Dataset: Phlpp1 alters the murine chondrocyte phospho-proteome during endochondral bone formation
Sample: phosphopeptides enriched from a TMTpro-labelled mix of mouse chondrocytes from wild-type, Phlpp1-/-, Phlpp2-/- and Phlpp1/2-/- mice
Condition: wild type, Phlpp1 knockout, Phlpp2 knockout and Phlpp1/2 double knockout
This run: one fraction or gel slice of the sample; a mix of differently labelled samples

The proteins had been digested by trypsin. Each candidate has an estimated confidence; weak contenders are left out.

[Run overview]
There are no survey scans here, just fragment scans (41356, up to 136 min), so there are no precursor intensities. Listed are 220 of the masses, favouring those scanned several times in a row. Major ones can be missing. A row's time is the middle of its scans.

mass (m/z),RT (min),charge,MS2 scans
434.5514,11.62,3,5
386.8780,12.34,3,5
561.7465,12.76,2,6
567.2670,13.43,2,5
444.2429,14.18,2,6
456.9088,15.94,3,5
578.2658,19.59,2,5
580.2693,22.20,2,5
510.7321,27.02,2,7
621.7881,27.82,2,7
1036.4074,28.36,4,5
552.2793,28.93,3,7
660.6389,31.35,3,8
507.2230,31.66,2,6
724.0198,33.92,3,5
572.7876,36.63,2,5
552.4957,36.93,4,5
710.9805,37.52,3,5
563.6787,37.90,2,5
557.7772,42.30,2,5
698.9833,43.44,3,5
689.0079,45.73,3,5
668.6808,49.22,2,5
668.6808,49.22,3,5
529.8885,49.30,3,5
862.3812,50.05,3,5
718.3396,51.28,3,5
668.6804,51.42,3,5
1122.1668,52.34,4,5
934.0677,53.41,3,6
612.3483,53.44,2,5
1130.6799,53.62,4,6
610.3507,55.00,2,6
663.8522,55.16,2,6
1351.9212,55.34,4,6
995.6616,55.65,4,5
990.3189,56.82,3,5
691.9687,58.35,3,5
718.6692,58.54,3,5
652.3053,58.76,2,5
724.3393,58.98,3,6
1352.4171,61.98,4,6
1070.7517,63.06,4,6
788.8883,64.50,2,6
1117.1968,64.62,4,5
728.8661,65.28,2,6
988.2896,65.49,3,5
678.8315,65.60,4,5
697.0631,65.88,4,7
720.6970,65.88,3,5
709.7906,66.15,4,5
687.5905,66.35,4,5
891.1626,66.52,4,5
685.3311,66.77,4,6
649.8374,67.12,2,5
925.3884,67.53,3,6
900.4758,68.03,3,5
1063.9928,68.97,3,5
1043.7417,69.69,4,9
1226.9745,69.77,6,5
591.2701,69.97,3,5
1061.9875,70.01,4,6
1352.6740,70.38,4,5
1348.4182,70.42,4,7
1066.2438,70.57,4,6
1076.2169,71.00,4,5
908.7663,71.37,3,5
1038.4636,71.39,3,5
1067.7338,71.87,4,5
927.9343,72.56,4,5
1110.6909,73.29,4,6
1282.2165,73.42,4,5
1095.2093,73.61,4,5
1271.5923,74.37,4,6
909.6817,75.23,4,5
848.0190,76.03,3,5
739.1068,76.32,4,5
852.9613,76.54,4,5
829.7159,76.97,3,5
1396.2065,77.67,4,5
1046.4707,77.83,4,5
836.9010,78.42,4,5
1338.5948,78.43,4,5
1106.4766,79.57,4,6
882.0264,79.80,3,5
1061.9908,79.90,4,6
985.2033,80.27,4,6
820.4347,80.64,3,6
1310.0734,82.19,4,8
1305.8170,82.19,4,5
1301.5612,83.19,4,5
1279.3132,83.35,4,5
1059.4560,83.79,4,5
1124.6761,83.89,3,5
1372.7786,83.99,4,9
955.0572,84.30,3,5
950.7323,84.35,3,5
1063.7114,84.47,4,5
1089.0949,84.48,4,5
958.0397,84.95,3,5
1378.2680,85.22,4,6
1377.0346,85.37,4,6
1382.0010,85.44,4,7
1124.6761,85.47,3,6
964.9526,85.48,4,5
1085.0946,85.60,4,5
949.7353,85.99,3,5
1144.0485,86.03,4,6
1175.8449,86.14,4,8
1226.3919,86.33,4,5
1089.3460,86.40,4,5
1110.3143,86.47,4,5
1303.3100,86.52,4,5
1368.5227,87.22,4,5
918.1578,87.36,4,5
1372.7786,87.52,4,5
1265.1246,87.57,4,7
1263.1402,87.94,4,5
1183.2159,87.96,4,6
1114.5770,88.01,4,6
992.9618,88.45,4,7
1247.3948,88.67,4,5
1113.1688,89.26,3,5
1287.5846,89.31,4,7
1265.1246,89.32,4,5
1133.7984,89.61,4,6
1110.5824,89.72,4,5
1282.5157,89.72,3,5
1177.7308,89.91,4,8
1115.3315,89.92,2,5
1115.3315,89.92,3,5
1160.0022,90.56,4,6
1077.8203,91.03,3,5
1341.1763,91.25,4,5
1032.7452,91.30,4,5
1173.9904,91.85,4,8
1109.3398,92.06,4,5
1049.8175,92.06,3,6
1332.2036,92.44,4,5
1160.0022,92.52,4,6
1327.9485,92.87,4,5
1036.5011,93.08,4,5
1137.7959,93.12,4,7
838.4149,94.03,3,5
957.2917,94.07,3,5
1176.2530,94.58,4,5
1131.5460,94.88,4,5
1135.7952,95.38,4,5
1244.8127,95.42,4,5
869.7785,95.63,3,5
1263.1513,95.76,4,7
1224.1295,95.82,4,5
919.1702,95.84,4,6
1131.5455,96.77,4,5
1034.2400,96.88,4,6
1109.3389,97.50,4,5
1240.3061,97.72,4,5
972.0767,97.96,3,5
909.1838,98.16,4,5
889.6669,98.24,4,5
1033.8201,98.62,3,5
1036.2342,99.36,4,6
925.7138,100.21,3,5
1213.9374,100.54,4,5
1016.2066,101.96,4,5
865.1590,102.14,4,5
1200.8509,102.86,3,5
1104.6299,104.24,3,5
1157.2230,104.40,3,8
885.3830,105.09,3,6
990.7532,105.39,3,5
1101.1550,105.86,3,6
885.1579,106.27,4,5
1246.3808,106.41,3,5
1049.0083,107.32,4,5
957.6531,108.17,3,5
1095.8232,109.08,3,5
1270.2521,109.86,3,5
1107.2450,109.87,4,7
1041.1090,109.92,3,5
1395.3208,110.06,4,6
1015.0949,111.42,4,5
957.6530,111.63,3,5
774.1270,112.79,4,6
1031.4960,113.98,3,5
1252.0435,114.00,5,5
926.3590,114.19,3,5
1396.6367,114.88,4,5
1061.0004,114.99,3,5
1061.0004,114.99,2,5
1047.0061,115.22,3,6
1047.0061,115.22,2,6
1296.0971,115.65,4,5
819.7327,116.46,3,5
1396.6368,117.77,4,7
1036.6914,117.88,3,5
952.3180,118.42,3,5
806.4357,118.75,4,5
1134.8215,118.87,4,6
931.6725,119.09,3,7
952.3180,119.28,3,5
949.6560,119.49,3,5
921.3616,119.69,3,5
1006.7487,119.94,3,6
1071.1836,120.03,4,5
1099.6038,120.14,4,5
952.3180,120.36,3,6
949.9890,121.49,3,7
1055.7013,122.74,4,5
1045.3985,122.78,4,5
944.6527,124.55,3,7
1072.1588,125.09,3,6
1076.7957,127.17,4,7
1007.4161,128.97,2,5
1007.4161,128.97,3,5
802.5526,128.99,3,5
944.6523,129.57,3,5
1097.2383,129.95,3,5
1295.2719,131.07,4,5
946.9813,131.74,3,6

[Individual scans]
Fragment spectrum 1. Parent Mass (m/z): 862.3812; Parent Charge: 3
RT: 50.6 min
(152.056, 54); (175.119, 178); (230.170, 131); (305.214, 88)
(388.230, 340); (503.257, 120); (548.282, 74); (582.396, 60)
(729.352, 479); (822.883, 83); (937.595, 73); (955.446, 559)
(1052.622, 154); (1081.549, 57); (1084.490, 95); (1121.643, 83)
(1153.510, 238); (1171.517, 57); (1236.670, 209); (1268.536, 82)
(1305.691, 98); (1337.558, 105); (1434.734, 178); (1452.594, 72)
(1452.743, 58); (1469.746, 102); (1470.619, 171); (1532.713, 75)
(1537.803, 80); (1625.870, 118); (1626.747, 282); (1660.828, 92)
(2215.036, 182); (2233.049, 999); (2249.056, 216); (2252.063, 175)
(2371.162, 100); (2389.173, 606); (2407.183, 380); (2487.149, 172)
Fragment annotation: y1 (175.119) | y3 (388.230) | y4 (503.257) | y6 (729.352) | y8 (955.446) | y9 (1084.490) | b3 (937.595) | b4 (1052.622) | y10-H3PO4 (1153.510) | y11-H3PO4 (1268.536) | b5-H3PO4 (1121.643) | b6-H3PO4 (1236.670) | b8-H3PO4 (1532.713) | whole tag (305.214)
Ranking:
1. (+304.21)-K(+304.21)AEDS(+79.97)DS(+79.97)EPEPEDNVR: near certain, 99%

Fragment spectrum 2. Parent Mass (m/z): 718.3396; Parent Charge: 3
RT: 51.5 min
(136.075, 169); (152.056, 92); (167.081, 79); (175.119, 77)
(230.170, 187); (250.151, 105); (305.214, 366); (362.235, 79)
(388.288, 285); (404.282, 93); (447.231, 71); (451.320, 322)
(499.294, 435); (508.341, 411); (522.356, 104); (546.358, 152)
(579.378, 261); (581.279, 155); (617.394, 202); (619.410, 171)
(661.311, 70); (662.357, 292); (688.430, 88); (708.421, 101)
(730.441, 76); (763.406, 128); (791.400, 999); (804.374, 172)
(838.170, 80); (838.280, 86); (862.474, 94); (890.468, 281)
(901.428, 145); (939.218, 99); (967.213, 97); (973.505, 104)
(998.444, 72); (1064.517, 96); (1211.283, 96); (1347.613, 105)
Fragment annotation: y1 (451.320) | y2 (508.341) | y3 (579.378) | y4 (708.421) | b1 (362.235) | b2 (499.294) | b2(2+) (250.151) | b3 (662.357) | b4 (791.400) | b5 (890.468) | y8-H3PO4 (1064.517) | b6-H2O (973.505) | b10-H3PO4 (1347.613) | a4 (763.406) | a5 (862.474) | imm. Y (136.075) | whole tag (305.214)
Ranking:
1. (+304.21)-GHYEVTGS(+79.97)DDEAGK(+304.21): very likely, 85%
2. (+304.21)-GHYEVT(+79.97)GSDDEAGK(+304.21): long shot, 10%
Positional isomers that this scan does not fully resolve.

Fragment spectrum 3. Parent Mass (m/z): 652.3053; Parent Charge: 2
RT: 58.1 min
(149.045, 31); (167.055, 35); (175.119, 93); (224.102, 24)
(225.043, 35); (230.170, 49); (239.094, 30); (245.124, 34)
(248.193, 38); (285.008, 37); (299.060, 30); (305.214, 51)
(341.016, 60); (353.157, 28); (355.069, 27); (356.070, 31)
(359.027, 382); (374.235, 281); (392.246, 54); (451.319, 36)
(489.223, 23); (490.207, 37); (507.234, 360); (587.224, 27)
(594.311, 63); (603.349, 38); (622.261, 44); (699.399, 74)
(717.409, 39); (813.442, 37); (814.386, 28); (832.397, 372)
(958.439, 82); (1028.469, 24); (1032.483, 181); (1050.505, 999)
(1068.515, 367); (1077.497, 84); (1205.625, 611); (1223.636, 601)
Fragment annotation: y1 (175.119) | y4 (507.234) | y5 (622.261) | y7 (832.397) | y2-NH3 (245.124) | y4-H2O (489.223) | y4-NH3 (490.207) | y7-H2O (814.386) | b4-H3PO4 (699.399) | b5-H3PO4 (813.442) | whole tag (305.214)
Ranking:
1. (+304.21)-S(+79.97)PLDNMSR: near certain, 99%

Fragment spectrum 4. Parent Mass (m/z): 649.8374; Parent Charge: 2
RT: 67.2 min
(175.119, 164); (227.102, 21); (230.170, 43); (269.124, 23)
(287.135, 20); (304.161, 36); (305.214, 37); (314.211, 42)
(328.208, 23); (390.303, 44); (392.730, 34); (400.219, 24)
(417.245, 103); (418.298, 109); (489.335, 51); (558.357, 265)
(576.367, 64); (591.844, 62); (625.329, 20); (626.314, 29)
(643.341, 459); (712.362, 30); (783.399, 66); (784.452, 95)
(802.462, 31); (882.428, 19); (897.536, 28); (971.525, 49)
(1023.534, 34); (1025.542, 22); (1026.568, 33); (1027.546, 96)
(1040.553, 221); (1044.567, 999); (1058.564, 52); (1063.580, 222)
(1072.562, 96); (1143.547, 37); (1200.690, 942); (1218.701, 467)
Fragment annotation: y1 (175.119) | y2 (304.161) | y3 (417.245) | y5 (643.341) | b1 (418.298) | b2 (489.335) | b5 (882.428) | y2-NH3 (287.135) | y3-NH3 (400.219) | y5-H2O (625.329) | y5-NH3 (626.314) | y6-H3PO4 (712.362) | y7-H3PO4 (783.399) | b3-H3PO4 (558.357) | b5-H3PO4 (784.452) | b6-H3PO4 (897.536) | a1 (390.303) | whole tag (305.214)
Ranking:
1. (+304.21)-LAS(+79.97)PELER: near certain, 99%

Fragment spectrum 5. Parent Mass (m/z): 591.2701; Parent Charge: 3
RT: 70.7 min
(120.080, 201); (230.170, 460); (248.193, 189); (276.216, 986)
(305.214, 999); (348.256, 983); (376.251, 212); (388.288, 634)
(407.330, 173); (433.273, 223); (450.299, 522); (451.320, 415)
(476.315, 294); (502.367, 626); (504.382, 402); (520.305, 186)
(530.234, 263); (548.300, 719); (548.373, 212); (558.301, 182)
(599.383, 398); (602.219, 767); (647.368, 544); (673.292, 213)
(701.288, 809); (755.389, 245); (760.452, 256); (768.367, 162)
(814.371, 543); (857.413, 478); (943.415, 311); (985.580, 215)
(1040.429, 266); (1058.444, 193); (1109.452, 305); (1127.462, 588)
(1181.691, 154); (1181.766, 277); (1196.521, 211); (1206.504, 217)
Fragment annotation: y1 (451.320) | y2 (548.373) | y7 (1127.462) | b2 (548.300) | y7-H2O (1109.452) | y8-H2O (1206.504) | a2 (520.305) | whole tag (305.214)
Ranking:
1. (+304.21)-NEPMGS(+79.97)S(+79.97)GPK(+304.21): very likely, 90%

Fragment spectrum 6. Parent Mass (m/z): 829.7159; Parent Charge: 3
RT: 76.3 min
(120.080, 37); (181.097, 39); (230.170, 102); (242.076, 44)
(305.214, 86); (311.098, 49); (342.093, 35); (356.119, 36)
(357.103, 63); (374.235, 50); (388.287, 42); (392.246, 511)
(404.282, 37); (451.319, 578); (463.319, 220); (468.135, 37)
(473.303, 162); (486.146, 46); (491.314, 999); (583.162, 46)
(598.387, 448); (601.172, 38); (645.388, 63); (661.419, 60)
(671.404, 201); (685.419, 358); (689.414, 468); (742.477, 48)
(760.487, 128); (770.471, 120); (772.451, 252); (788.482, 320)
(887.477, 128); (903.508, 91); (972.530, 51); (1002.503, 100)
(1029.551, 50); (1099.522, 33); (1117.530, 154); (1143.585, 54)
Fragment annotation: y1 (451.319) | y2 (598.387) | y3 (685.419) | y4 (772.451) | y5 (887.477) | y6 (1002.503) | y7 (1117.530) | b1 (392.246) | b2 (491.314) | b4 (689.414) | b5 (788.482) | b6 (903.508) | y7-H2O (1099.522) | b2-H2O (473.303) | b4-H2O (671.404) | b5-H2O (770.471) | b7-H3PO4 (972.530) | b8-H3PO4 (1029.551) | b9-H3PO4 (1143.585) | a2 (463.319) | a4 (661.419) | a5 (760.487) | imm. F (120.080) | whole tag (305.214)
Ranking:
1. (+304.21)-SVPTVDS(+79.97)GNEDDDSSFK(+304.21): near certain, 99%

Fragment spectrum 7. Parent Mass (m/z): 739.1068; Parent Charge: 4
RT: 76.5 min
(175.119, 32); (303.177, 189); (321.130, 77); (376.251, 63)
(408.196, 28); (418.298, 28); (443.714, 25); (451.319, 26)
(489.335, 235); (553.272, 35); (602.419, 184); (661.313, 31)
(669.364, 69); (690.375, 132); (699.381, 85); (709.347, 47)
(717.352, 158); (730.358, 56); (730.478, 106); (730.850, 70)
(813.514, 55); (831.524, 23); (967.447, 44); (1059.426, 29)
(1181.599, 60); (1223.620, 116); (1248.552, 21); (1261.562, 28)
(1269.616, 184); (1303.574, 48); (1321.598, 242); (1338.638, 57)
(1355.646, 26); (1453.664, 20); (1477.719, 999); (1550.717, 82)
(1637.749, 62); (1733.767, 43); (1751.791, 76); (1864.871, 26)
Fragment annotation: y1 (175.119) | y2 (303.177) | y6 (717.352) | y11 (1269.616) | b1 (376.251) | b2 (489.335) | b3 (602.419) | b4 (730.478) | b5 (831.524) | y12-H3PO4 (1338.638) | y13-H3PO4 (1453.664) | y14-H3PO4 (1550.717) | y15-H3PO4 (1637.749) | y16-H3PO4 (1751.791) | y17-H3PO4 (1864.871) | b5-H2O (813.514) | internal PPRSD (553.272)
Ranking:
1. (+304.21)-ALIQTC(+57.02)LNSPDS(+79.97)PPRSDPTTDQR: very likely, 95%

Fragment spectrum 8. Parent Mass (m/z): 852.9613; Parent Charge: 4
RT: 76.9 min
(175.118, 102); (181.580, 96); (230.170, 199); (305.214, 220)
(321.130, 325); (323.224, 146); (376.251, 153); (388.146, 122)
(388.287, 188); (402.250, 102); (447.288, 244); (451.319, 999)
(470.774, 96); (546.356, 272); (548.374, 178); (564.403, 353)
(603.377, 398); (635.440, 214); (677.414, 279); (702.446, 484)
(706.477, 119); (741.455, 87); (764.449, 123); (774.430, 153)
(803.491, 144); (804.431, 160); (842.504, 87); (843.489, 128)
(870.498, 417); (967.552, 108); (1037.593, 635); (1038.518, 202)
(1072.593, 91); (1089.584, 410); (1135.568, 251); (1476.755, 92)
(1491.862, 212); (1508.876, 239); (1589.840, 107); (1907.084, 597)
Fragment annotation: y1 (451.319) | y3 (677.414) | y6 (1038.518) | y7 (1135.568) | b1 (376.251) | b2 (447.288) | b3 (546.356) | b4 (603.377) | b5 (702.446) | b6 (803.491) | b9 (1089.584) | y5-H3PO4 (843.489) | y6-H3PO4(2+) (470.774) | y7-H3PO4 (1037.593) | y12-H3PO4 (1907.084) | b7-H2O (842.504) | internal TGND (388.146) | internal PPNK(+304.21) (741.455) | internal PPNK(+304.21)E (870.498) | internal PPNK(+304.21)EP (967.552) | whole tag (305.214)
Ranking:
1. (+304.21)-AAVGVTGNDITTPPNK(+304.21)EPPPS(+79.97)PEK(+304.21): near certain, 99%

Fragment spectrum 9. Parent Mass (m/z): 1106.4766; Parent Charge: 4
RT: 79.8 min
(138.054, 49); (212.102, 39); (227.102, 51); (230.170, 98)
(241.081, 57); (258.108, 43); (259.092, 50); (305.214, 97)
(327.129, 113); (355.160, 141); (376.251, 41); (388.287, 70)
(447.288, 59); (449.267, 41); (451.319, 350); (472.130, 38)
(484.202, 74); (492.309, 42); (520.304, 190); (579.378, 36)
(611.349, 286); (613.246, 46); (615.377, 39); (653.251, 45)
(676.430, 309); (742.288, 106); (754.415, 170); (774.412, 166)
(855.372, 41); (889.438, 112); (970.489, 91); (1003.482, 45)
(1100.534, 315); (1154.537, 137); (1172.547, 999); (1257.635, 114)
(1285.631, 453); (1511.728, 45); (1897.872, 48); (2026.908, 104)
Fragment annotation: y1 (451.319) | y2 (611.349) | y3 (774.412) | y4 (889.438) | y5 (1003.482) | y6 (1100.534) | b2 (449.267) | b3 (520.304) | b5 (754.415) | b7 (970.489) | b9 (1172.547) | b10 (1285.631) | b12 (1511.728) | b15 (1897.872) | b16 (2026.908) | b9-H2O (1154.537) | a3 (492.309) | a10 (1257.635) | internal PN (212.102) | internal PE (227.102) | internal EE-H2O (241.081) | internal EQ (258.108) | internal EE (259.092) | internal DPN (327.129) | internal PEQ (355.160) | internal PEQE (484.202) | internal PEQEE (613.246) | internal PHSESD (653.251) | internal PEQEEE (742.288) | whole tag (305.214)
Ranking:
1. (+304.21)-GSAPHSESDIPEQEEEILGS(+79.97)DDDEQEDPNDYC(+57.02)K(+304.21): very likely, 90%

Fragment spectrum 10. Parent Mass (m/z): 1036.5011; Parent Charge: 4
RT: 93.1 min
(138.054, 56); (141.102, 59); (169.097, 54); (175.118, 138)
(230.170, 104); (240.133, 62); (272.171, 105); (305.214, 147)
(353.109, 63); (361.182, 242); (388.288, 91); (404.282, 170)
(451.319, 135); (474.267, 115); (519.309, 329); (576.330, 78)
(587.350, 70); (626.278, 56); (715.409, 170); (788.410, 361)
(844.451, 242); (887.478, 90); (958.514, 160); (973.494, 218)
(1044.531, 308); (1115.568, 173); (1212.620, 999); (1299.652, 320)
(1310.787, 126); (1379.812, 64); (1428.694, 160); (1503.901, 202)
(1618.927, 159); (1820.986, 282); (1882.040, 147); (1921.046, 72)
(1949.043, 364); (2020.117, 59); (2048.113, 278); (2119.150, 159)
Fragment annotation: y1 (175.118) | y3 (361.182) | y4 (474.267) | y5 (587.350) | y6 (715.409) | y7 (844.451) | y8 (973.494) | y9 (1044.531) | y10 (1115.568) | y11 (1212.620) | y12 (1299.652) | y13 (1428.694) | b1 (404.282) | b2 (519.309) | b3 (576.330) | b5 (788.410) | b6 (887.478) | b7 (958.514) | b9 (1503.901) | b10 (1618.927) | b12 (1820.986) | b13 (1949.043) | b14 (2048.113) | b15 (2119.150) | a13 (1921.046) | a14 (2020.117) | internal PA-CO (141.102) | internal PA (169.097) | internal PAA (240.133) | internal PAAEEQ (626.278) | whole tag (305.214)
Ranking:
1. (+304.21)-VDGPDVALK(+304.21)DSDQVAQS(+79.97)DGEESPAAEEQLLGER: near certain, 98%

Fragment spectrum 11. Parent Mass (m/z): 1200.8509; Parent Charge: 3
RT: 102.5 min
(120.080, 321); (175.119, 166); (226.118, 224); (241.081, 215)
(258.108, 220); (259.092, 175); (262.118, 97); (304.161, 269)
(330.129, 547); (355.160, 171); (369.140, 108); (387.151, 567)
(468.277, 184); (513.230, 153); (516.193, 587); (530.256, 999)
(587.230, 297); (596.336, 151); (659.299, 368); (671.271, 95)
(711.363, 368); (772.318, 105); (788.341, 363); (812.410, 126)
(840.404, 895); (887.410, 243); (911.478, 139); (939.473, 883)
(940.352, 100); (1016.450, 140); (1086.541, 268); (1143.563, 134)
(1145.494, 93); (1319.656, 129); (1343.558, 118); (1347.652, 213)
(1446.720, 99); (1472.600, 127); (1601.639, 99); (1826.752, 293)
Fragment annotation: y1 (175.119) | y2 (304.161) | y4 (530.256) | y5 (659.299) | y6 (788.341) | y7 (887.410) | y8 (1016.450) | y9 (1145.494) | b1 (468.277) | b2 (596.336) | b3 (711.363) | b4 (840.404) | b5 (939.473) | b6 (1086.541) | b7 (1143.563) | b9 (1347.652) | b10 (1446.720) | y4-NH3 (513.230) | y11-H3PO4 (1343.558) | y12-H3PO4 (1472.600) | y13-H3PO4 (1601.639) | y15-H3PO4 (1826.752) | a4 (812.410) | a5 (911.478) | a9 (1319.656) | internal PQ (226.118) | internal EE-H2O (241.081) | internal QE (258.108) | internal EE (259.092) | internal FGG (262.118) | internal EPQ (355.160) | internal QEE-H2O (369.140) | internal QEE (387.151) | imm. F (120.080)
Ranking:
1. (+304.21)-YQDEVFGGFVTEPQEES(+79.97)EEEVEEPEER: near certain, 99%

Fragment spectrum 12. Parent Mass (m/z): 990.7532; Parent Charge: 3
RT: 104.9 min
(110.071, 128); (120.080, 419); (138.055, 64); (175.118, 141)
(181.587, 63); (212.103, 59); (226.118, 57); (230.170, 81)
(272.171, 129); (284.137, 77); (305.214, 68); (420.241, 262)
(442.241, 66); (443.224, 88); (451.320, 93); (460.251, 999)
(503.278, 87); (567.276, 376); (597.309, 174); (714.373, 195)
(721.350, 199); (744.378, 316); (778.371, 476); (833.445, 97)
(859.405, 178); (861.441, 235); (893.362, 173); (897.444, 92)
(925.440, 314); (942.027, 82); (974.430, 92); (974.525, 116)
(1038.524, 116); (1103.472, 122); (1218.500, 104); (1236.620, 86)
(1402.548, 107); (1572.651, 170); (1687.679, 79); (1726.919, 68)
Fragment annotation: y1 (175.118) | y4 (460.251) | y5 (597.309) | y6 (744.378) | y7 (859.405) | y8 (974.430) | y9 (1103.472) | y10 (1218.500) | b1 (420.241) | b2 (567.276) | b4 (721.350) | b5 (778.371) | b6 (925.440) | b7 (1038.524) | y4-H2O (442.241) | y4-NH3 (443.224) | y12-H3PO4 (1402.548) | y14-H3PO4 (1572.651) | y15-H3PO4 (1687.679) | b2-CH4SO (503.278) | b5-CH4SO (714.373) | b6-CH4SO (861.441) | b7-CH4SO (974.525) | b9-CH4SO (1236.620) | a6 (897.444) | internal PGG (212.103) | imm. H (110.071) | imm. F (120.080) | whole tag (305.214)
Ranking:
1. (+304.21)-DM(+15.99)PGGFLFDGLS(+79.97)DDEDDFHPSTR: near certain, 99%

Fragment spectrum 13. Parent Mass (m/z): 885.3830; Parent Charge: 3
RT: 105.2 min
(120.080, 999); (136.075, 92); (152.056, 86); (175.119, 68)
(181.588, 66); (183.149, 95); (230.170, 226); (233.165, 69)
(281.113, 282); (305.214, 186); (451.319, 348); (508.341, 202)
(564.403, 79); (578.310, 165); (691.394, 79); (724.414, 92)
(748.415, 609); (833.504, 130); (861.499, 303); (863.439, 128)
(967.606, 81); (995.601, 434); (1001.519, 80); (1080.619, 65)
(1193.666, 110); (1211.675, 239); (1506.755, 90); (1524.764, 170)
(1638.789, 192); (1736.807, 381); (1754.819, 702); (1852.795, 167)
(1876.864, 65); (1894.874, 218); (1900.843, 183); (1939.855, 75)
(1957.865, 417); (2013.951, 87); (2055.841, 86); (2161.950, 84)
Fragment annotation: y2 (281.113) | b3 (995.601) | b5 (1211.675) | b10 (1852.795) | b5-H2O (1193.666) | b8-H3PO4 (1524.764) | b10-H3PO4 (1754.819) | a3 (967.606) | imm. F (120.080) | whole tag (305.214)
Ranking:
1. (+304.21)-K(+304.21)EESEES(+79.97)DDDM(+15.99)GFGLFD: very likely, 90%

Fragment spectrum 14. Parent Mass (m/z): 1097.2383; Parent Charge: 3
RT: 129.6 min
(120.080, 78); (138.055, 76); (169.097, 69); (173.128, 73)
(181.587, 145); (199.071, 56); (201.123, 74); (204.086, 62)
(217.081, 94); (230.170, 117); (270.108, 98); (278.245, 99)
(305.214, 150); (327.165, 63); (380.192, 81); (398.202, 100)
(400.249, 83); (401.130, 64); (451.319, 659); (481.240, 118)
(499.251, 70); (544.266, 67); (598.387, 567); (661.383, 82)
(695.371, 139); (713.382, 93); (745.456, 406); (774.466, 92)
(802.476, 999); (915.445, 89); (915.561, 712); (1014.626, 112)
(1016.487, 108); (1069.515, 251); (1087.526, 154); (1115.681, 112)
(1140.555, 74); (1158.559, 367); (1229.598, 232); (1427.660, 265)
Fragment annotation: y1 (451.319) | y2 (598.387) | y3 (745.456) | y4 (802.476) | y5 (915.561) | y6 (1014.626) | y7 (1115.681) | b4 (327.165) | b5 (398.202) | b6 (499.251) | b8 (713.382) | b10 (915.445) | b11 (1016.487) | b12 (1087.526) | b13 (1158.559) | b14 (1229.598) | b5-H2O (380.192) | b6-H2O (481.240) | b8-H2O (695.371) | b12-H2O (1069.515) | b13-H2O (1140.555) | b16-H2O (1427.660) | internal PA (169.097) | internal LS-CO (173.128) | internal DT-H2O (199.071) | internal LS (201.123) | internal DT (217.081) | imm. F (120.080) | whole tag (305.214)
Ranking:
1. TGPAATTLSDTAAAESLVDSSEVTVIGFFK(+304.21): near certain, 99%

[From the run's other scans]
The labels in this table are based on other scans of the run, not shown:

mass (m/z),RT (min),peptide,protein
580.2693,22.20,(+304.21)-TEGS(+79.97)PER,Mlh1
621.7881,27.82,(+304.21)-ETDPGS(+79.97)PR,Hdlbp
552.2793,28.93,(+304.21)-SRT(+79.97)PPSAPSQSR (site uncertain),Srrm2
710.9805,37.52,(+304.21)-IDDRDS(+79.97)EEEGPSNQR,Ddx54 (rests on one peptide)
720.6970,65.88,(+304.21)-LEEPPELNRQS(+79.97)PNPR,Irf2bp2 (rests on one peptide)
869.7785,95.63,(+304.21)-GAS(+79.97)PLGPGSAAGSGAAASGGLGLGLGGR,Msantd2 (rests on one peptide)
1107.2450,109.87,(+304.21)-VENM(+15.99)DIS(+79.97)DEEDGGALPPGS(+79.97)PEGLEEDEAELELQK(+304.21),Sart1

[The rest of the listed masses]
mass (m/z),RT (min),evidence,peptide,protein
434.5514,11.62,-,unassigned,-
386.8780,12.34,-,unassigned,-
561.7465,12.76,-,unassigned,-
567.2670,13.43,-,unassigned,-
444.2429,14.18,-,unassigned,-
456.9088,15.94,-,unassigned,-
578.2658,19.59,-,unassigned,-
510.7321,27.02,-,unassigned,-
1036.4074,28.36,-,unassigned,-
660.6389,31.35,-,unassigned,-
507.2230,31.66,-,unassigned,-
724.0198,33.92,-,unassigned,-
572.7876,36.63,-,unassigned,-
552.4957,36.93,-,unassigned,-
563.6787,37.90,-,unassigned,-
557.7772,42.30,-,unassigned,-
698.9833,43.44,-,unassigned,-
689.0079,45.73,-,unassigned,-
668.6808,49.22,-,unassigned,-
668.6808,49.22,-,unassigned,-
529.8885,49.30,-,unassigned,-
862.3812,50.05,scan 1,(+304.21)-K(+304.21)AEDS(+79.97)DS(+79.97)EPEPEDNVR,Xrn2
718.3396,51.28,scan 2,(+304.21)-GHYEVTGS(+79.97)DDEAGK(+304.21) (site uncertain),Ahnak
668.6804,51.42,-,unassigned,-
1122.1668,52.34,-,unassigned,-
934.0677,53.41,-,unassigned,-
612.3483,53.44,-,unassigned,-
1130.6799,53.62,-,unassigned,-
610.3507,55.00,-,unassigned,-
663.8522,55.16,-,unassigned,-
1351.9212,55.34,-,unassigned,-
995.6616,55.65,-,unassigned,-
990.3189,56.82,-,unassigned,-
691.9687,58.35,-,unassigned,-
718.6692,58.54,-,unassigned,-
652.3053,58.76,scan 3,(+304.21)-S(+79.97)PLDNMSR,Etv6
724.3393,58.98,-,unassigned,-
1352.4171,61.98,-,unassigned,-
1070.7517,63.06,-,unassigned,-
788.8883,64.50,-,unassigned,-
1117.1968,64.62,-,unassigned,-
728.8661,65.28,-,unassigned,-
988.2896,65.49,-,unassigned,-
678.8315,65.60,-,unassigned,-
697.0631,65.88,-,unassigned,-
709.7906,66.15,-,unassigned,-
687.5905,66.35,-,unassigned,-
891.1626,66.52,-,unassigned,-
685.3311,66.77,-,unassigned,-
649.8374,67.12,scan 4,(+304.21)-LAS(+79.97)PELER,Jun (or a close relative)
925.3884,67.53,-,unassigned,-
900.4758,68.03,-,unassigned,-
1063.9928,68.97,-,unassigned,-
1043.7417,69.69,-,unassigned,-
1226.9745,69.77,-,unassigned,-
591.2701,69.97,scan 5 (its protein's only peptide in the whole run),(+304.21)-NEPMGS(+79.97)S(+79.97)GPK(+304.21),Tmem132b (rests on one peptide)
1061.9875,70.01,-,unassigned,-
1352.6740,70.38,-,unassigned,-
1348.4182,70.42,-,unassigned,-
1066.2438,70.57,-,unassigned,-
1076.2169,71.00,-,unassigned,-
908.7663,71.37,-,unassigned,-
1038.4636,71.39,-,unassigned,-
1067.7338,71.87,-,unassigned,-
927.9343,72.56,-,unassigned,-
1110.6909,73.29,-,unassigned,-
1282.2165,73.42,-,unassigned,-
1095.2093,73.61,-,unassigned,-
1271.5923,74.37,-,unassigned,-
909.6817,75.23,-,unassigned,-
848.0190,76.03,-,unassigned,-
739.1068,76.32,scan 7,(+304.21)-ALIQTC(+57.02)LNSPDS(+79.97)PPRSDPTTDQR,Srf
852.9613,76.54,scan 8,(+304.21)-AAVGVTGNDITTPPNK(+304.21)EPPPS(+79.97)PEK(+304.21),Map4
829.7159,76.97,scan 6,(+304.21)-SVPTVDS(+79.97)GNEDDDSSFK(+304.21),Eif5b
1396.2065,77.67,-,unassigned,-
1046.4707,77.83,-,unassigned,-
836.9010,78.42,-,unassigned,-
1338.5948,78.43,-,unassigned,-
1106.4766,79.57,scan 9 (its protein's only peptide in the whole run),(+304.21)-GSAPHSESDIPEQEEEILGS(+79.97)DDDEQEDPNDYC(+57.02)K(+304.21),Srpk1 (rests on one peptide)
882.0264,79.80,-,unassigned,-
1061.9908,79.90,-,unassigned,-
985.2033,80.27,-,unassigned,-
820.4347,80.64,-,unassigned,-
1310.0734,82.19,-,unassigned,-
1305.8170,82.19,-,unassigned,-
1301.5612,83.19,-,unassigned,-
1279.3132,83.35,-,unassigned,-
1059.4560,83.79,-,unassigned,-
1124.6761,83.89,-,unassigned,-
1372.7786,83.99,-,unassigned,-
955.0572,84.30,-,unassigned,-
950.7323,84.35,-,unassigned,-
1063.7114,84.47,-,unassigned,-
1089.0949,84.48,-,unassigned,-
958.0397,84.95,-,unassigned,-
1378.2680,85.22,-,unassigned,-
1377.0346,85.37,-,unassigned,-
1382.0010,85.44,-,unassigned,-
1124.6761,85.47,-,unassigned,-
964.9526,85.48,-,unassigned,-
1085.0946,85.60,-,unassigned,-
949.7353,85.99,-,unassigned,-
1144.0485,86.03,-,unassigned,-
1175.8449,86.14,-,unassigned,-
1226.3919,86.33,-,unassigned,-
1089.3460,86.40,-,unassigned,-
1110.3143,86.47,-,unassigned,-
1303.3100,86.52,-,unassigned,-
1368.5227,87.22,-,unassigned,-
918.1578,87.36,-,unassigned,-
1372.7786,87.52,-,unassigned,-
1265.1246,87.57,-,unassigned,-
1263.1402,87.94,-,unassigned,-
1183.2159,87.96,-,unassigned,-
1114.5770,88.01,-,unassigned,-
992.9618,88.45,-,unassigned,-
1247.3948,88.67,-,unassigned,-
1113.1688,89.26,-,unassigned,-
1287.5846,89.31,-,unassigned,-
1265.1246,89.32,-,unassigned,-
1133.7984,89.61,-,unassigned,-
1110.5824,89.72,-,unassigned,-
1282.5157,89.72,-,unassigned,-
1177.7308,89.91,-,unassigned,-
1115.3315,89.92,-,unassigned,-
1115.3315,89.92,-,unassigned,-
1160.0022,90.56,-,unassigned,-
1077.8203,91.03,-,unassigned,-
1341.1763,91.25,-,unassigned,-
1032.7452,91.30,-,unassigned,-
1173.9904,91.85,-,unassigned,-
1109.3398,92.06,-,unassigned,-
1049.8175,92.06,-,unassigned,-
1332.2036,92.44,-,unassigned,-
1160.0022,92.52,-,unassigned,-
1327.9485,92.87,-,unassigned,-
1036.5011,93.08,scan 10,(+304.21)-VDGPDVALK(+304.21)DSDQVAQS(+79.97)DGEESPAAEEQLLGER,Sec31a
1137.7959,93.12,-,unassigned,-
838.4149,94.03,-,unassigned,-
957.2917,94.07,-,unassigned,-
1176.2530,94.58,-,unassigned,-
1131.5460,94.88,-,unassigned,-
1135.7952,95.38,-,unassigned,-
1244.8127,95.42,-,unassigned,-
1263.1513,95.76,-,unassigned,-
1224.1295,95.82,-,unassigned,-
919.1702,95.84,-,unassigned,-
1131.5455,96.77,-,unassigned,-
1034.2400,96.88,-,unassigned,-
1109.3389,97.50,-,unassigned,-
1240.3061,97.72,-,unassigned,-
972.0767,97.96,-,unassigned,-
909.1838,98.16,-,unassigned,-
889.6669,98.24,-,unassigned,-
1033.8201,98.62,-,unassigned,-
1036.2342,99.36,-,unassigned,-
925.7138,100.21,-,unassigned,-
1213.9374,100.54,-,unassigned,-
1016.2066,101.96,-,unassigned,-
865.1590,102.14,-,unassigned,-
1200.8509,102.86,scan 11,(+304.21)-YQDEVFGGFVTEPQEES(+79.97)EEEVEEPEER,G3bp1
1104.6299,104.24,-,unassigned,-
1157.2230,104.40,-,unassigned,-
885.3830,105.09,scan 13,(+304.21)-K(+304.21)EESEES(+79.97)DDDM(+15.99)GFGLFD,Rplp2
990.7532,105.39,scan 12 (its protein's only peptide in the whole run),(+304.21)-DM(+15.99)PGGFLFDGLS(+79.97)DDEDDFHPSTR,Ubl7 (rests on one peptide)
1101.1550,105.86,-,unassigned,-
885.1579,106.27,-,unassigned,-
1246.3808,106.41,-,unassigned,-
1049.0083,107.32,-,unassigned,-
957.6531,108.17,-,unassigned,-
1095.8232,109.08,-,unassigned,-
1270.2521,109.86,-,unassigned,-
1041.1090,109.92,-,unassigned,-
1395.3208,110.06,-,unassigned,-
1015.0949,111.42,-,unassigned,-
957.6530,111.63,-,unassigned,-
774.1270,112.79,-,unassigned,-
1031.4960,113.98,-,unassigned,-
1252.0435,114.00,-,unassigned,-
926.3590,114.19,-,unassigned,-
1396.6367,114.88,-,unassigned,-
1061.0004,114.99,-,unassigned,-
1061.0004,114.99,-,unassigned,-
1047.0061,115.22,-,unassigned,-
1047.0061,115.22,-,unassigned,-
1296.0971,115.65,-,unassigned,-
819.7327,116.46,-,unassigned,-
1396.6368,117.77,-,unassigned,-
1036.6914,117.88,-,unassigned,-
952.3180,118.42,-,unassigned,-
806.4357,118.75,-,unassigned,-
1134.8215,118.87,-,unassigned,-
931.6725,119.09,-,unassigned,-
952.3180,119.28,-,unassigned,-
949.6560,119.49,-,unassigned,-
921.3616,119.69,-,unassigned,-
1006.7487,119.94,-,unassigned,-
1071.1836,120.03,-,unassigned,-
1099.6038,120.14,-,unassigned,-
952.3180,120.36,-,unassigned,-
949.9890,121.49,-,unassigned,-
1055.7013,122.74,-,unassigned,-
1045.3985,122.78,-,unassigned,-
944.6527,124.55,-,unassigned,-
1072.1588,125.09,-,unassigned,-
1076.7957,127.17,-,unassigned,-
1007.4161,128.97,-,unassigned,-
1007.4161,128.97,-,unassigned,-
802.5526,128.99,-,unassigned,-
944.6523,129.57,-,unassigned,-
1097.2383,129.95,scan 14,TGPAATTLSDTAAAESLVDSSEVTVIGFFK(+304.21),P4hb
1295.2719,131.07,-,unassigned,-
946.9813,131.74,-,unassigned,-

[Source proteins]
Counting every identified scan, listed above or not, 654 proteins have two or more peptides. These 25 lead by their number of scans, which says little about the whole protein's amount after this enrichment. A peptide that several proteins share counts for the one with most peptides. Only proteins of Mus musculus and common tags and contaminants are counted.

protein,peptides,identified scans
"Serine/arginine repetitive matrix protein 2 (Srrm2, Q8BTI8)",45,127
"Large ribosomal subunit protein P2 (Rplp2, P99027)",2,112
"Serine/arginine repetitive matrix protein 1 (Srrm1, Q52KI8)",31,99
"AHNAK nucleoprotein (Ahnak, E9Q616)",24,77
"Large ribosomal subunit protein uL10 (Rplp0, P14869)",3,68
"Heat shock protein HSP 90-beta (Hsp90ab1, P11499)",13,58
"Thyroid hormone receptor-associated protein 3 (Thrap3, Q569Z6)",13,57
"Bcl-2-associated transcription factor 1 (Bclaf1, Q8K019)",14,49
"Elongation factor 1-beta (Eef1b, O70251)",2,37
"Nucleophosmin (Npm1, Q61937)",5,31
"Nucleolar protein 56 (Nop56, Q9D6Z1)",6,29
"Cordon-bleu protein-like 1 (Cobll1, Q3UMF0)",10,28
"Transcription intermediary factor 1-beta (Trim28, Q62318)",5,27
"Hepatoma-derived growth factor (Hdgf, P51859)",4,27
"Trypsin (P00761, Sus scrofa), a common contaminant",4,26
"Nuclear ubiquitous casein and cyclin-dependent kinase substrate 1 (Nucks1, Q80XU3)",5,25
"Prelamin-A/C (Lmna, P48678)",12,24
"Eukaryotic translation initiation factor 4B (Eif4b, Q8BGD9)",9,24
"Apoptotic chromatin condensation inducer in the nucleus (Acin1, Q9JIX8)",11,23
"Synaptopodin (Synpo, E9Q3E2)",7,23
"Reticulon-4 (Rtn4, Q99P72)",5,23
"Cofilin-1 (Cfl1, P18760)",3,22
"Periodic tryptophan protein 1 homolog (Pwp1, Q99LL5)",2,21
"RRP12-like protein (Rrp12, Q6P5B0)",2,21
"Pyruvate kinase PKM (Pkm, P52480)",7,20